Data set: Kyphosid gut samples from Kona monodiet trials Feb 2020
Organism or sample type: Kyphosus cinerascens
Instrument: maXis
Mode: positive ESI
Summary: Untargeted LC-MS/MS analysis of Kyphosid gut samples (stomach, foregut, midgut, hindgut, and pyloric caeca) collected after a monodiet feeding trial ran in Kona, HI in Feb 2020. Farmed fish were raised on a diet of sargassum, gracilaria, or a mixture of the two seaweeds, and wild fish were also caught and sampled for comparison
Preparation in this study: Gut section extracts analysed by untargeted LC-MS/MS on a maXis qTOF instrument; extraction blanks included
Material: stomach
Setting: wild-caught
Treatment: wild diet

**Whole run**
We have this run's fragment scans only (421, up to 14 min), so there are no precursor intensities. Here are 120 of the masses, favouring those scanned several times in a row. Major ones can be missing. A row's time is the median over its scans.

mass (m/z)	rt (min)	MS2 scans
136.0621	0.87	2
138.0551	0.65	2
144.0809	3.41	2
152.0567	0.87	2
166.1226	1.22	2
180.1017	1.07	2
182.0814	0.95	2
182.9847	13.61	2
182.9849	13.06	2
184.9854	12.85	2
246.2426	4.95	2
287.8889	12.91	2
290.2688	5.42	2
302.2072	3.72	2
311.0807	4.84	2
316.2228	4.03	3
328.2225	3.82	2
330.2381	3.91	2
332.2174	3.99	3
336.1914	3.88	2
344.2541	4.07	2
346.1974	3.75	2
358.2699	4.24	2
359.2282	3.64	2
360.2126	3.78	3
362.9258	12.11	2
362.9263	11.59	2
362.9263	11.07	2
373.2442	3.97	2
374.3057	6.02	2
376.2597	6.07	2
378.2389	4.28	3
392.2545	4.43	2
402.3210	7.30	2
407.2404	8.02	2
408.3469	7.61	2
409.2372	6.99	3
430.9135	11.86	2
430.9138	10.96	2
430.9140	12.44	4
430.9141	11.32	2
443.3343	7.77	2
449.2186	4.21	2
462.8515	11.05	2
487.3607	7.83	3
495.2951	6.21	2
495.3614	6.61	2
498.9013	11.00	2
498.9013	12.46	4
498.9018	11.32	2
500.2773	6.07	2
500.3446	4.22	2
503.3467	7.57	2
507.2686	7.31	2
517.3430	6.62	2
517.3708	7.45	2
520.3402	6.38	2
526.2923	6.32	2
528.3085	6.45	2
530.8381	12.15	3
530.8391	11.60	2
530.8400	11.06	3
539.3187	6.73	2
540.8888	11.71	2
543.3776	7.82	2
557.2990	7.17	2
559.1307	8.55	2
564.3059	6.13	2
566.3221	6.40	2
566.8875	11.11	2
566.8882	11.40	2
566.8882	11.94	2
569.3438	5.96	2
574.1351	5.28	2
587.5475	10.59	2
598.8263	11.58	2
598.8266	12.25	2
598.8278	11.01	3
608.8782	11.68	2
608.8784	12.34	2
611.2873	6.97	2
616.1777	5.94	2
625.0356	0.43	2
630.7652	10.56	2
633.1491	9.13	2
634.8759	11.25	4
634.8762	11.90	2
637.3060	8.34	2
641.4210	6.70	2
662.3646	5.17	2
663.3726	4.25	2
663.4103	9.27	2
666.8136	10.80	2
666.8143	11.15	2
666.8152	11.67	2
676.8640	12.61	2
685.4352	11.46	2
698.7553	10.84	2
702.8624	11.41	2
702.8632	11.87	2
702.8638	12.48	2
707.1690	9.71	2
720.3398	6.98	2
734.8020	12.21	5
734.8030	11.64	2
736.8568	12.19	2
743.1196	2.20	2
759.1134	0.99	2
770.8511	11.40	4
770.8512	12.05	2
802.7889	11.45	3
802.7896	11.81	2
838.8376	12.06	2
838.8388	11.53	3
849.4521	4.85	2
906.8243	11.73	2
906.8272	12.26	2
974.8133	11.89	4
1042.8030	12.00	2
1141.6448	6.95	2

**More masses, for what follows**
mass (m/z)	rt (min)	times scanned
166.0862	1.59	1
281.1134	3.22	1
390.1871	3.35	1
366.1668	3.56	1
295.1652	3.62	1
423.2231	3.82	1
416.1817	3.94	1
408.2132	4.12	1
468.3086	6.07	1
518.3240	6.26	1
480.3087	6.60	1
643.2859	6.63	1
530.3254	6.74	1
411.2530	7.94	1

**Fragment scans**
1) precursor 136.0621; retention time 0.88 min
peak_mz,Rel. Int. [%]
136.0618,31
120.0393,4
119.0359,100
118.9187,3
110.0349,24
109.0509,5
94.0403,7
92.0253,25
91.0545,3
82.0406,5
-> C5H5N5, seen as [M+H]+. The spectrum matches Adenine, Nc1ncnc2[nH]cnc12 (MSI level 2).
Peak formulas, by exact mass: 82.0406: C3H4N3+ (C2H2N2 lost) | 92.0253: C4H2N3+ (CH4N2 lost) | 94.0403: C4H4N3+ (CH2N2 lost) | 109.0509: C4H5N4+ (HCN lost) | 119.0359: C5H3N4+ (NH3 lost) | 136.0618: precursor

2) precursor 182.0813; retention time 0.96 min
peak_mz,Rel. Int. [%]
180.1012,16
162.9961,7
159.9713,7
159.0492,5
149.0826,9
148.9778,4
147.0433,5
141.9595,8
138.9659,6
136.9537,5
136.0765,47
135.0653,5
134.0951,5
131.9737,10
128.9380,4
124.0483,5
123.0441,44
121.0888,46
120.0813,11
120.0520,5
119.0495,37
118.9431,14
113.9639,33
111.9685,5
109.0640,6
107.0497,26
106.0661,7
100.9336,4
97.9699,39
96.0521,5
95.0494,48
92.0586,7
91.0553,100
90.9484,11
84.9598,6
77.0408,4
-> Likely Tyrosine, NC(Cc1ccc(O)cc1)C(=O)O (C9H11NO3, [M+H]+). Estimated probability 0.86. Class: Carboxylic acids and derivatives.
Peak formulas, by exact mass: 91.0553: C7H7+ benzyl/tropylium | 95.0494: C6H7O+ (piece *c1ccc(O)cc1) | 106.0661: C7H8N+ (C2H4O3 lost) | 107.0497: C7H7O+ hydroxybenzyl | 109.0640: C7H9O+ (piece *Cc1ccc(O)cc1) | 119.0495: C8H7O+ (CH5NO2 lost) | 120.0813: C8H10N+ phenylalanine immonium | 121.0888: C8H11N+• | 123.0441: C7H7O2+ (C2H5NO lost) | 136.0765: C8H10NO+ tyrosine immonium
Chance of each structure for C9H11NO3 [M+H]+: Tyrosine, NC(Cc1ccc(O)cc1)C(=O)O (0.86) | none of these (0.14)

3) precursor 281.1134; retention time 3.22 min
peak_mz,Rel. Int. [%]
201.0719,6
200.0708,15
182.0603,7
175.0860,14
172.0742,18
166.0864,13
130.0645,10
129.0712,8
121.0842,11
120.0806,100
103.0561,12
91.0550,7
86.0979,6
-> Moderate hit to Asp-Phe, NC(CC(=O)O)C(=O)NC(Cc1ccccc1)C(=O)O; C13H16N2O5 as [M+H]+. The formula is firmer than the structure. Belongs to Carboxylic acids and derivatives.
Peak formulas, by exact mass: 91.0550: C7H7+ | 120.0806: C8H10N+ | 130.0645: C9H8N+ | 166.0864: C9H12NO2+ | 175.0860: C10H11N2O+ | 182.0603: C12H8NO+ | 200.0708: C12H10NO2+

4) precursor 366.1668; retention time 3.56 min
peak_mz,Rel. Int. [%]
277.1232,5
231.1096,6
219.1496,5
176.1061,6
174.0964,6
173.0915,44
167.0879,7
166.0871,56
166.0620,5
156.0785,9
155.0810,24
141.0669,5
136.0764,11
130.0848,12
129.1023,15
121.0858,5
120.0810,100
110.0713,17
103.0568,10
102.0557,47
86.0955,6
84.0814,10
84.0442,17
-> Tentatively Glu-Ala-Phe, CC(NC(=O)C(N)CCC(=O)O)C(=O)NC(Cc1ccccc1)C(=O)O or a related isomer (C17H23N3O6, [M+H]+). Estimated probability 0.53.
Peak formulas, by exact mass: 84.0442: C4H6NO+ | 84.0814: C5H10N+ | 102.0557: C4H8NO2+ | 110.0713: C5H8N3+ | 120.0810: C8H10N+ | 129.1023: C6H13N2O+ | 136.0764: C8H10NO+ | 141.0669: C6H9N2O2+ | 155.0810: C7H11N2O2+ | 166.0620: C7H8N3O2+ | 166.0871: C9H12NO2+ | 173.0915: C7H13N2O3+ | 219.1496: C13H19N2O+
Chance of each structure for C17H23N3O6 [M+H]+: Glu-Ala-Phe, CC(NC(=O)C(N)CCC(=O)O)C(=O)NC(Cc1ccccc1)C(=O)O (0.19) | Ala-Glu-Phe, CC(N)C(=O)NC(CCC(=O)O)C(=O)NC(Cc1ccccc1)C(=O)O (0.09) | none of these (0.72)

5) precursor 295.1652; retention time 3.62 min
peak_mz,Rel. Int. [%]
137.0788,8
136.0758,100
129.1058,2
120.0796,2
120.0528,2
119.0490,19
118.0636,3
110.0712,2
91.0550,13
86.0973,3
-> H-Tyr-Leu-OH, CC(C)CC(NC(=O)C(N)Cc1ccc(O)cc1)C(=O)O or a close isomer (C15H22N2O4, [M+H]+). Estimated probability 0.95. Class: Carboxylic acids and derivatives.
Peak formulas, by exact mass: 91.0550: C7H7+ | 119.0490: C8H7O+ | 136.0758: C8H10NO+
Chance of each structure for C15H22N2O4 [M+H]+: H-Tyr-Leu-OH, CC(C)CC(NC(=O)C(N)Cc1ccc(O)cc1)C(=O)O (0.41) | H-Tyr-Ile-OH, CCC(C)C(NC(=O)C(N)Cc1ccc(O)cc1)C(=O)O (0.09) | none of these (0.50)

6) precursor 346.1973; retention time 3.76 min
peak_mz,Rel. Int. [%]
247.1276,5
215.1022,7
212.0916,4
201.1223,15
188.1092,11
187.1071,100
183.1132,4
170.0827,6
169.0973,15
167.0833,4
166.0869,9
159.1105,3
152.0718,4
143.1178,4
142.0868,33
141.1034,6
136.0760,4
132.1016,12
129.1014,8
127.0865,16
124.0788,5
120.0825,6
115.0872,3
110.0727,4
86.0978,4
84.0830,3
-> Tentatively Asp-Val-Leu, CC(C)CC(NC(=O)C(NC(=O)C(N)CC(=O)O)C(C)C)C(=O)O or a related isomer (C15H27N3O6, [M+H]+). Estimated probability 0.50. Class: Polypeptides.
Peak formulas, by exact mass: 127.0865: C6H11N2O+ | 132.1016: C6H14NO2+ | 136.0760: C8H10NO+ | 141.1034: C7H13N2O+ | 142.0868: C7H12NO2+ | 143.1178: C7H15N2O+ | 152.0718: C8H10NO2+ | 166.0869: C9H12NO2+ | 169.0973: C8H13N2O2+ | 187.1071: C8H15N2O3+ | 215.1022: C9H15N2O4+
Chance of each structure for C15H27N3O6 [M+H]+: Asp-Val-Leu, CC(C)CC(NC(=O)C(NC(=O)C(N)CC(=O)O)C(C)C)C(=O)O (0.17) | Asp-Val-Ile, CCC(C)C(NC(=O)C(NC(=O)C(N)CC(=O)O)C(C)C)C(=O)O (0.08) | none of these (0.75)

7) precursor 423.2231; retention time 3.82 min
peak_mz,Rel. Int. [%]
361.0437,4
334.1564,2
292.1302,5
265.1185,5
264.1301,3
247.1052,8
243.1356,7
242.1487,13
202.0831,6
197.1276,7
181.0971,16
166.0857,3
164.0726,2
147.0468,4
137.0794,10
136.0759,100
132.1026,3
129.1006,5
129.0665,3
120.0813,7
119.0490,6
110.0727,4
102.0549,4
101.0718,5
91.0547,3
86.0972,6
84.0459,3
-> Tentatively Tyr-Gln-Leu, CC(C)CC(NC(=O)C(CCC(N)=O)NC(=O)C(N)Cc1ccc(O)cc1)C(=O)O or a related isomer (C20H30N4O6, [M+H]+). Estimated probability 0.52.
Peak formulas, by exact mass: 86.0972: C5H12N+ | 101.0718: C4H9N2O+ | 119.0490: C8H7O+ | 120.0813: C8H10N+ | 136.0759: C8H10NO+ | 181.0971: C9H13N2O2+ | 197.1276: C10H17N2O2+ | 202.0831: C7H12N3O4+ | 243.1356: C11H19N2O4+ | 265.1185: C13H17N2O4+ | 292.1302: C14H18N3O4+
Chance of each structure for C20H30N4O6 [M+H]+: Tyr-Gln-Leu, CC(C)CC(NC(=O)C(CCC(N)=O)NC(=O)C(N)Cc1ccc(O)cc1)C(=O)O (0.34) | Tyr-Gln-Ile, CCC(C)C(NC(=O)C(CCC(N)=O)NC(=O)C(N)Cc1ccc(O)cc1)C(=O)O (0.11) | none of these (0.55)

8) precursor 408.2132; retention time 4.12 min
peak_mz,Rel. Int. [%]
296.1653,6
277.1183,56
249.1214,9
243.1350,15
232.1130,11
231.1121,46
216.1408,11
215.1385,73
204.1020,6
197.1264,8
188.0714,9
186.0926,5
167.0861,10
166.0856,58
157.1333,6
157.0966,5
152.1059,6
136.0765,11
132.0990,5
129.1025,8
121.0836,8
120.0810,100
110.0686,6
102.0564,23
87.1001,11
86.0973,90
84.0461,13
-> Tentatively Ile-Glu-Phe, CCC(C)C(N)C(=O)NC(CCC(=O)O)C(=O)NC(Cc1ccccc1)C(=O)O or a related isomer (C20H29N3O6, [M+H]+). Estimated probability 0.52.
Peak formulas, by exact mass: 86.0973: C5H12N+ | 120.0810: C8H10N+ | 129.1025: C6H13N2O+ | 136.0765: C8H10NO+ | 157.0966: C7H13N2O2+ | 157.1333: C8H17N2O+ | 166.0856: C9H12NO2+ | 186.0926: C12H12NO+ | 188.0714: C11H10NO2+ | 204.1020: C12H14NO2+ | 215.1385: C10H19N2O3+ | 231.1121: C13H15N2O2+ | 243.1350: C11H19N2O4+ | 277.1183: C14H17N2O4+ | 296.1653: C19H22NO2+
Chance of each structure for C20H29N3O6 [M+H]+: Ile-Glu-Phe, CCC(C)C(N)C(=O)NC(CCC(=O)O)C(=O)NC(Cc1ccccc1)C(=O)O (0.34) | Leu-Glu-Phe, CC(C)CC(N)C(=O)NC(CCC(=O)O)C(=O)NC(Cc1ccccc1)C(=O)O (0.09) | Glu-Ile-Phe, CCC(C)C(NC(=O)C(N)CCC(=O)O)C(=O)NC(Cc1ccccc1)C(=O)O (0.04) | none of these (0.53)

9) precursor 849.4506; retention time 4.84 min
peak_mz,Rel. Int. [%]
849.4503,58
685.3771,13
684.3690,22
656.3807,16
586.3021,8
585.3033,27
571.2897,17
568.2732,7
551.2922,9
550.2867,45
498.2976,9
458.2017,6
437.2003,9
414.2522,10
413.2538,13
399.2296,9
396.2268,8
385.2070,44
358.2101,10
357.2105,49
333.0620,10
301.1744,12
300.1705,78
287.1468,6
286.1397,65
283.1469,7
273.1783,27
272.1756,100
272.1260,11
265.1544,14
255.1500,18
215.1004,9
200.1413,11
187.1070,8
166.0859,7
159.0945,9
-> Tentatively CCC(C)C(NC(=O)C(N)Cc1c[nH]c2ccccc12)C(=O)NC(CC(C)C)C(=O)NCC(=O)NC(CC(=O)O)C(=O)NC(C(=O)NC(Cc1ccccc1)C(=O)O)C(C)C or a related isomer (C43H60N8O10, [M+H]+). Estimated probability 0.52. Class: Polypeptides.
Peak formulas, by exact mass: 166.0859: C9H12NO2+ | 255.1500: C16H19N2O+ | 265.1544: C14H21N2O3+ | 272.1756: C16H22N3O+ | 286.1397: C12H20N3O5+ | 300.1705: C17H22N3O2+ | 358.2101: C15H28N5O5+ | 849.4503: precursor

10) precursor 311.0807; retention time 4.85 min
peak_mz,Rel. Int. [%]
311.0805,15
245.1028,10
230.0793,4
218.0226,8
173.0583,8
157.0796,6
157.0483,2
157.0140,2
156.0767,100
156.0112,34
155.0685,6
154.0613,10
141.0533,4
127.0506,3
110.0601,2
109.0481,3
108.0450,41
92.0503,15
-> Likely Sulfadimethoxine, COc1cc(NS(=O)(=O)c2ccc(N)cc2)nc(OC)n1 (C12H14N4O4S, [M+H]+). Estimated probability 0.79.
Peak formulas, by exact mass: 92.0503: C6H6N+ (piece *c1ccc(N)cc1) | 108.0450: C6H6NO+ | 154.0613: C6H8N3O2+ (piece *Nc1cc(OC)nc(OC)n1) | 156.0112: C6H6NO2S+ (piece *S(=O)(=O)c1ccc(N)cc1) | 156.0767: C6H10N3O2+ (piece *Nc1cc(OC)nc(OC)n1) | 218.0226: C6H8N3O4S+ (piece *S(=O)(=O)Nc1cc(OC)nc(OC)n1) | 245.1028: C12H13N4O2+ (H2O2S lost) | 311.0805: precursor
Chance of each structure for C12H14N4O4S [M+H]+: Sulfadimethoxine, COc1cc(NS(=O)(=O)c2ccc(N)cc2)nc(OC)n1 (0.79) | sulphamoprine, COc1cc(OC)nc(NS(=O)(=O)c2ccc(N)cc2)n1 (0.09) | Sulfadoxine, COc1ncnc(NS(=O)(=O)c2ccc(N)cc2)c1OC (0.05) | none of these (0.07)

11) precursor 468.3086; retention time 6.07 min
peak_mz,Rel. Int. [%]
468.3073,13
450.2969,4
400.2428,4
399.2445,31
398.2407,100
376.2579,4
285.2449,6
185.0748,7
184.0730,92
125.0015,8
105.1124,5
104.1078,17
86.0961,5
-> lysophosphatidylcholine; LPC 14:0; C22H46NO7P; [M+H]+. The spectrum gives chain length, not branching or attachment site.
Peak formulas, by exact mass: 86.0961: C5H12N+ | 104.1078: C5H14NO+ | 184.0730: C5H15NO4P+ | 468.3073: precursor

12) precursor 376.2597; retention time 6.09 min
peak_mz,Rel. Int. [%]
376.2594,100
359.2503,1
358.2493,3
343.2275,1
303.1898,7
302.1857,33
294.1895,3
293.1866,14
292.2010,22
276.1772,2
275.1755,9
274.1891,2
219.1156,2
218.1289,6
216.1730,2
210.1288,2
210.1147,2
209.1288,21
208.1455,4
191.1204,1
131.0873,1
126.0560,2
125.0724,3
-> Likely CC(C)(C)C(=O)Nc1cc(NC(=O)C(C)(C)C)cc(NC(=O)C(C)(C)C)c1 (C21H33N3O3, [M+H]+). Estimated probability 0.70. Class: Benzene and substituted derivatives.
Peak formulas, by exact mass: 126.0560: C6H8NO2+ | 208.1455: C11H18N3O+ | 209.1288: C11H17N2O2+ | 218.1289: C12H16N3O+ | 275.1755: C16H23N2O2+ (piece *c1cc(NC(=O)C(C)(C)C)cc(NC(=O)C(C)(C)C)c1) | 292.2010: C16H26N3O2+ (piece *Nc1cc(NC(=O)C(C)(C)C)cc(NC(=O)C(C)(C)C)c1) | 293.1866: C16H25N2O3+ (C5H9N lost) | 302.1857: C17H24N3O2+ (C4H10O lost) | 358.2493: C21H32N3O2+ (H2O lost) | 376.2594: precursor
Chance of each structure for C21H33N3O3 [M+H]+: CC(C)(C)C(=O)Nc1cc(NC(=O)C(C)(C)C)cc(NC(=O)C(C)(C)C)c1 (0.70) | none of these (0.30)

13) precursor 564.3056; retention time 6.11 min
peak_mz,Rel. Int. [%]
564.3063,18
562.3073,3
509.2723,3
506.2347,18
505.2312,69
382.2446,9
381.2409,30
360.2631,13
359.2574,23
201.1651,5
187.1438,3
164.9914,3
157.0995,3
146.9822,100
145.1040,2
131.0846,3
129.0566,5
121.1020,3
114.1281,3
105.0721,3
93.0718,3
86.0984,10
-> Likely the lipid LPC 20:5 (C28H48NO7P, [M+Na]+). Estimated probability 0.83.
Peak formulas, by exact mass: 146.9822: C2H5NaO4P+ | 201.1651: C15H21+ | 360.2631: C17H40NNaO3P+ | 505.2312: C25H39NaO7P+ (C3H9N lost) | 564.3063: precursor

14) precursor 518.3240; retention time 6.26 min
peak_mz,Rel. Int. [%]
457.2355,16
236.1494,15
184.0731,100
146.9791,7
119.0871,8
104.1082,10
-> Likely the lipid LPC 18:3 (C26H48NO7P, [M+H]+). Estimated probability 0.72.
Peak formulas, by exact mass: 184.0731: C5H15NO4P+

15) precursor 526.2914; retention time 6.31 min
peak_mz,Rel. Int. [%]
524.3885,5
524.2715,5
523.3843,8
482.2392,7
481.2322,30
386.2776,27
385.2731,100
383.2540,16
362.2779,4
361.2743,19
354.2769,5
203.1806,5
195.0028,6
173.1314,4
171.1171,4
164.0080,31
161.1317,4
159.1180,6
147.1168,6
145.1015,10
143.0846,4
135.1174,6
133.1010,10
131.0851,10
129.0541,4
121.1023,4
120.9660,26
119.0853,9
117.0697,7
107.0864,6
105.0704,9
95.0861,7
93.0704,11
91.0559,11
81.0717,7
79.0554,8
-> Lipid: LPE 22:6 (C27H44NO7P, [M+H]+).
Peak formulas, by exact mass: 93.0704: C7H9+ | 95.0861: C7H11+ | 105.0704: C8H9+ | 107.0864: C8H11+ | 117.0697: C9H9+ | 119.0853: C9H11+ | 129.0541: C6H9O3+ | 131.0851: C10H11+ | 133.1010: C10H13+ | 135.1174: C10H15+ | 145.1015: C11H13+ | 147.1168: C11H15+ | 159.1180: C12H15+ | 203.1806: C15H23+ | 361.2743: C23H37O3+

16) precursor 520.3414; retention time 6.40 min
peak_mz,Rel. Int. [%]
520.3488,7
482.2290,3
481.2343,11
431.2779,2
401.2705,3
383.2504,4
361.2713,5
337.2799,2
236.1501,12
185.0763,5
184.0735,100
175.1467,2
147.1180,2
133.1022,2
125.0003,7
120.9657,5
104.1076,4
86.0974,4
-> Lipid: LPC 18:2 (C26H50NO7P, [M+H]+).
Peak formulas, by exact mass: 104.1076: C5H14NO+ | 125.0003: C2H6O4P+ | 184.0735: C5H15NO4P+

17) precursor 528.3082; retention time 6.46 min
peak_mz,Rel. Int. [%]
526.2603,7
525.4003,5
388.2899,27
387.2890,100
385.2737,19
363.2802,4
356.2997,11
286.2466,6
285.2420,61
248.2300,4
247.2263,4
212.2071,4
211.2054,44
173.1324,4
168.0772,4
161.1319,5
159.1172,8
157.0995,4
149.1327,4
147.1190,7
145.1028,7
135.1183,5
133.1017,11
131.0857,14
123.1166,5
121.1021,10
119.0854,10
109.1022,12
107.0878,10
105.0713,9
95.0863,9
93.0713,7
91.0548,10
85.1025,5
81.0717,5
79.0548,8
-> lysophosphatidylethanolamine; LPE 22:5; C27H46NO7P; [M+H]+.
Peak formulas, by exact mass: 79.0548: C6H7+ | 91.0548: C7H7+ | 95.0863: C7H11+ | 109.1022: C8H13+ | 119.0854: C9H11+ | 121.1021: C9H13+ | 123.1166: C9H15+ | 131.0857: C10H11+ | 133.1017: C10H13+ | 149.1327: C11H17+ | 159.1172: C12H15+ | 161.1319: C12H17+ | 211.2054: C14H27O+ | 247.2263: C14H31O3+ | 285.2420: C17H33O3+ | 387.2890: C25H39O3+

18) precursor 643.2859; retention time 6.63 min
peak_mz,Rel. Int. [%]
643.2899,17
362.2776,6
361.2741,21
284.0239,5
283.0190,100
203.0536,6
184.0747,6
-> Lipid LPI 20:4 (C29H49O12P, [M+Na]+); chains and positions are not fixed. Estimated probability 0.92.
Peak formulas, by exact mass: 203.0536: C6H12NaO6+ | 283.0190: C6H13NaO9P+ | 361.2741: C23H37O3+ | 643.2899: precursor

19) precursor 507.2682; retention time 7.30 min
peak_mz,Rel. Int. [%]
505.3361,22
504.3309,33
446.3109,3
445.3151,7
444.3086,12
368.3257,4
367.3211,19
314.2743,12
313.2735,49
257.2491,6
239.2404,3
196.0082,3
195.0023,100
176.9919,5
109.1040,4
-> Likely the lipid LPG 16:0 (C22H45O9P, [M+Na]+). Estimated probability 0.81.
Peak formulas, by exact mass: 176.9919: C3H7NaO5P+ | 195.0023: C3H9NaO6P+ | 257.2491: C16H33O2+ | 313.2735: C19H37O3+ | 367.3211: C21H44NaO3+

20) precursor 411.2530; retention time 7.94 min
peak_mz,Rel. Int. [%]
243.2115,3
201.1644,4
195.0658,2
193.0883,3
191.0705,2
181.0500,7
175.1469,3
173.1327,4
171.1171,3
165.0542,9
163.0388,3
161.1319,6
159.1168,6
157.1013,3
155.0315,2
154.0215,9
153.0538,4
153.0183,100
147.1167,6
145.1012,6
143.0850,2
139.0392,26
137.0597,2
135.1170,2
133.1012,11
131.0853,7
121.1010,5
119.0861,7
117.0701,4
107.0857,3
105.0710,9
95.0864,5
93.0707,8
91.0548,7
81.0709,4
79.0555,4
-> Tentatively CCC=CCC=CCC=CCC=CCC=CCCCC(=O)c1c(O)cc(O)cc1O or a related isomer (C26H34O4, [M+H]+). Estimated probability 0.52.
Peak formulas, by exact mass: 91.0548: C7H7+ | 93.0707: C7H9+ | 95.0864: C7H11+ | 105.0710: C8H9+ | 117.0701: C9H9+ | 119.0861: C9H11+ | 121.1010: C9H13+ | 131.0853: C10H11+ | 133.1012: C10H13+ | 139.0392: C7H7O3+ | 145.1012: C11H13+ | 147.1167: C11H15+ | 153.0183: C7H5O4+ | 159.1168: C12H15+ | 161.1319: C12H17+ | 165.0542: C9H9O3+ | 173.1327: C13H17+ | 181.0500: C9H9O4+
Chance of each structure: CCC=CCC=CCC=CCC=CCC=CCCCC(=O)c1c(O)cc(O)cc1O as [M+H]+ (0.31) | CCCC(O)CC=CCC=CCC=CCC=CCCCC(=O)c1c(O)cc(O)cc1O as [M+H-H2O]+ (0.03) | none of these (0.66)

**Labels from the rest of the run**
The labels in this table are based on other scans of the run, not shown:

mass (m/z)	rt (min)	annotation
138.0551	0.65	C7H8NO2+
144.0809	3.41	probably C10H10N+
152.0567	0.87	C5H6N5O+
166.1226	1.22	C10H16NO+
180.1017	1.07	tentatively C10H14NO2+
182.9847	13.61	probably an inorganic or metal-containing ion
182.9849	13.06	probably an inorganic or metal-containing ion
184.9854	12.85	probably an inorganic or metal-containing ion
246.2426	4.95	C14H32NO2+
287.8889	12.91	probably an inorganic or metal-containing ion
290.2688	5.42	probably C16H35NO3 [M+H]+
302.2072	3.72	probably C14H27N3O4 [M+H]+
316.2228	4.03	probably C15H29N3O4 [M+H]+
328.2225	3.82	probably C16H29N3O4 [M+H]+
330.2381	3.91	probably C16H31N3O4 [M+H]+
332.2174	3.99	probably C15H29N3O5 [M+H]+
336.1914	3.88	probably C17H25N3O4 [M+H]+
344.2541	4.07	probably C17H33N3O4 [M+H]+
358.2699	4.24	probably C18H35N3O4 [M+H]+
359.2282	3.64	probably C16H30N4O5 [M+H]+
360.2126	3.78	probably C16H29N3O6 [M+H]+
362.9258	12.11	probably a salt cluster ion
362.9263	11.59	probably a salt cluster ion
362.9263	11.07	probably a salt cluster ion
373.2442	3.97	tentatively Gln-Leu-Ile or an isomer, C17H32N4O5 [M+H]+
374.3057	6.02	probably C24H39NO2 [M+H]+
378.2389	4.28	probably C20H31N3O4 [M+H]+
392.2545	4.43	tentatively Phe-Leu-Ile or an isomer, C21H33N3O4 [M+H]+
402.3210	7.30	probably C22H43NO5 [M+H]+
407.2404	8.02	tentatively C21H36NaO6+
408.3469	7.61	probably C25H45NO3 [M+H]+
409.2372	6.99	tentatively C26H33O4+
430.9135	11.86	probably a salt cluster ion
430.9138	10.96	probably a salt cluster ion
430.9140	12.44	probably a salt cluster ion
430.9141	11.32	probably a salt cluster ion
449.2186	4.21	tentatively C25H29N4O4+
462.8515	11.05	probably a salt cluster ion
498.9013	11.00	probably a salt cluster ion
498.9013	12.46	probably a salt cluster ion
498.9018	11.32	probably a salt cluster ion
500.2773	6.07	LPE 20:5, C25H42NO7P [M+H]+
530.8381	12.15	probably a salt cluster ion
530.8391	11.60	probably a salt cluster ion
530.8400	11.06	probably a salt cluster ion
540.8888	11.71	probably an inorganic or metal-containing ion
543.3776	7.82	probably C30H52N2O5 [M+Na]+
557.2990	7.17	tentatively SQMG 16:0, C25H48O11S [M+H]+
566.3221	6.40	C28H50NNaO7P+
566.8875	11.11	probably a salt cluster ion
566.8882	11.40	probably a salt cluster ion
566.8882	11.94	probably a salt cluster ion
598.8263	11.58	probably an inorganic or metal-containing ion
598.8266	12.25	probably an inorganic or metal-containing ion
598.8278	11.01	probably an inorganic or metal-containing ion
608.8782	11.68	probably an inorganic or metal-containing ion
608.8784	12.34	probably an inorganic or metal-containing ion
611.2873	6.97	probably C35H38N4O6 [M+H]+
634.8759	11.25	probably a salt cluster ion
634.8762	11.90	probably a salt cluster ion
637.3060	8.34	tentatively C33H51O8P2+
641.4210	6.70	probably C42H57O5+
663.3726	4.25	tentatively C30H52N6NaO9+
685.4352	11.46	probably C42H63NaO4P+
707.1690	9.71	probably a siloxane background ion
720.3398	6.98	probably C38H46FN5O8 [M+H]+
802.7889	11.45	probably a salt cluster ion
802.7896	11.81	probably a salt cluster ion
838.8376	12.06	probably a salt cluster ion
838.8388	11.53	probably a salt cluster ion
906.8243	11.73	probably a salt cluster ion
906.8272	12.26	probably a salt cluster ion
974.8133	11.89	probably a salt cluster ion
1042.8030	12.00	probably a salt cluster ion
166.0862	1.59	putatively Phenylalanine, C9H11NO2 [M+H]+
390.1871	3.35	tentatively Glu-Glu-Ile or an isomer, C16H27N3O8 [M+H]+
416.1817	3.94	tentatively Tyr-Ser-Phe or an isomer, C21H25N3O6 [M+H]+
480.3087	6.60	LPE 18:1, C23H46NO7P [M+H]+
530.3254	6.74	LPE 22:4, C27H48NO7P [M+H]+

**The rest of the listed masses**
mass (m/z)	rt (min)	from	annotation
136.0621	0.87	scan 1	putatively Adenine, C5H5N5 [M+H]+
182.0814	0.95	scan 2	likely Tyrosine, C9H11NO3 [M+H]+
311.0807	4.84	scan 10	likely Sulfadimethoxine, C12H14N4O4S [M+H]+, often an added standard
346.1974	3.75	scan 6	tentatively Asp-Val-Leu or an isomer, C15H27N3O6 [M+H]+
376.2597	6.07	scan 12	likely CC(C)(C)C(=O)Nc1cc(NC(=O)C(C)(C)C)cc(NC(=O)C(C)(C)C)c1, C21H33N3O3 [M+H]+, usually a lab contaminant
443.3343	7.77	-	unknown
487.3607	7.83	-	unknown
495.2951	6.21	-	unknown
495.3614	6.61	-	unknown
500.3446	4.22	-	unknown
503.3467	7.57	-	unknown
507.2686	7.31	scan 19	likely LPG 16:0, C22H45O9P [M+Na]+
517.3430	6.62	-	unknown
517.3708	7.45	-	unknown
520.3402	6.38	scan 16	LPC 18:2, C26H50NO7P [M+H]+
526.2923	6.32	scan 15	LPE 22:6, C27H44NO7P [M+H]+
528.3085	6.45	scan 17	LPE 22:5, C27H46NO7P [M+H]+
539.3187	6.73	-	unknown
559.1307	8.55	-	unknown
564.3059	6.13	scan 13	likely LPC 20:5, C28H48NO7P [M+Na]+
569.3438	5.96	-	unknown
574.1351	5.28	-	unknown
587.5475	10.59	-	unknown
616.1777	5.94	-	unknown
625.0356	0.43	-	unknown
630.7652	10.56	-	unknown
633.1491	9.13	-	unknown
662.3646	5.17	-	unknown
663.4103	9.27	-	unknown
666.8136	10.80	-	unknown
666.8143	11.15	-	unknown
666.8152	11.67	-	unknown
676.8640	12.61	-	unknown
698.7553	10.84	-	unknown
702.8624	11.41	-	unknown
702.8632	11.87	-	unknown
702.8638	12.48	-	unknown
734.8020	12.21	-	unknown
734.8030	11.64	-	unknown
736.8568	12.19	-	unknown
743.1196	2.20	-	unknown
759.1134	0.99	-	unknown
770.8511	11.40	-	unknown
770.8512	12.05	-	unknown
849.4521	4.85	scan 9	tentatively CCC(C)C(NC(=O)C(N)Cc1c[nH]c2ccccc12)C(=O)NC(CC(C)C)C(=O)NCC(=O)NC(CC(=O)O)C(=O)NC(C(=O)NC(Cc1ccccc1)C(=O)O)C(C)C or an isomer, C43H60N8O10 [M+H]+
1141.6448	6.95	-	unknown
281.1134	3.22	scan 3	tentatively Asp-Phe or an isomer, C13H16N2O5 [M+H]+
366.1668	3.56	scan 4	tentatively Glu-Ala-Phe or an isomer, C17H23N3O6 [M+H]+
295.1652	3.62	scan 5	H-Tyr-Leu-OH or an isomer, C15H22N2O4 [M+H]+
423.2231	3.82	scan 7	tentatively Tyr-Gln-Leu or an isomer, C20H30N4O6 [M+H]+
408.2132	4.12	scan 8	tentatively Ile-Glu-Phe or an isomer, C20H29N3O6 [M+H]+
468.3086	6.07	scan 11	LPC 14:0, C22H46NO7P [M+H]+
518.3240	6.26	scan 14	likely LPC 18:3, C26H48NO7P [M+H]+
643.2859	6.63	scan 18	LPI 20:4, C29H49O12P [M+Na]+
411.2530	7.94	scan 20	tentatively CCC=CCC=CCC=CCC=CCC=CCCCC(=O)c1c(O)cc(O)cc1O or an isomer, C26H34O4 [M+H]+

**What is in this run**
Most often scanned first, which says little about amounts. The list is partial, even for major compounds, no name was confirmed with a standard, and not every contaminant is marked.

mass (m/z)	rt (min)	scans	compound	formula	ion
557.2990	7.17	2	tentatively SQMG 16:0	C25H48O11S	[M+H]+
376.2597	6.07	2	likely CC(C)(C)C(=O)Nc1cc(NC(=O)C(C)(C)C)cc(NC(=O)C(C)(C)C)c1, usually a lab contaminant	C21H33N3O3	[M+H]+
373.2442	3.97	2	tentatively Gln-Leu-Ile or an isomer	C17H32N4O5	[M+H]+
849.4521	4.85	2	tentatively CCC(C)C(NC(=O)C(N)Cc1c[nH]c2ccccc12)C(=O)NC(CC(C)C)C(=O)NCC(=O)NC(CC(=O)O)C(=O)NC(C(=O)NC(Cc1ccccc1)C(=O)O)C(C)C or an isomer	C43H60N8O10	[M+H]+
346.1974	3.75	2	tentatively Asp-Val-Leu or an isomer	C15H27N3O6	[M+H]+
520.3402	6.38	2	LPC 18:2	C26H50NO7P	[M+H]+
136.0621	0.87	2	putatively Adenine	C5H5N5	[M+H]+
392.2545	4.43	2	tentatively Phe-Leu-Ile or an isomer	C21H33N3O4	[M+H]+
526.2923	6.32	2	LPE 22:6	C27H44NO7P	[M+H]+
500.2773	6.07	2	LPE 20:5	C25H42NO7P	[M+H]+
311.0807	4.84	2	likely Sulfadimethoxine, often an added standard	C12H14N4O4S	[M+H]+
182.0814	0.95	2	likely Tyrosine	C9H11NO3	[M+H]+
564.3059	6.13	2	likely LPC 20:5	C28H48NO7P	[M+Na]+
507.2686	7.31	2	likely LPG 16:0	C22H45O9P	[M+Na]+
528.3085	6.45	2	LPE 22:5	C27H46NO7P	[M+H]+
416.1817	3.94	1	tentatively Tyr-Ser-Phe or an isomer	C21H25N3O6	[M+H]+
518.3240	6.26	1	likely LPC 18:3	C26H48NO7P	[M+H]+
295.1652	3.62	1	H-Tyr-Leu-OH or an isomer	C15H22N2O4	[M+H]+
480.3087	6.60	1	LPE 18:1	C23H46NO7P	[M+H]+
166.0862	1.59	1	putatively Phenylalanine	C9H11NO2	[M+H]+
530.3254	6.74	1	LPE 22:4	C27H48NO7P	[M+H]+
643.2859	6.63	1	LPI 20:4	C29H49O12P	[M+Na]+
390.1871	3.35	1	tentatively Glu-Glu-Ile or an isomer	C16H27N3O8	[M+H]+
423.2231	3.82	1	tentatively Tyr-Gln-Leu or an isomer	C20H30N4O6	[M+H]+
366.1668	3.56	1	tentatively Glu-Ala-Phe or an isomer	C17H23N3O6	[M+H]+
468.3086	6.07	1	LPC 14:0	C22H46NO7P	[M+H]+
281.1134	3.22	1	tentatively Asp-Phe or an isomer	C13H16N2O5	[M+H]+
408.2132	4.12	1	tentatively Ile-Glu-Phe or an isomer	C20H29N3O6	[M+H]+
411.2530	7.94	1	tentatively CCC=CCC=CCC=CCC=CCC=CCCCC(=O)c1c(O)cc(O)cc1O or an isomer	C26H34O4	[M+H]+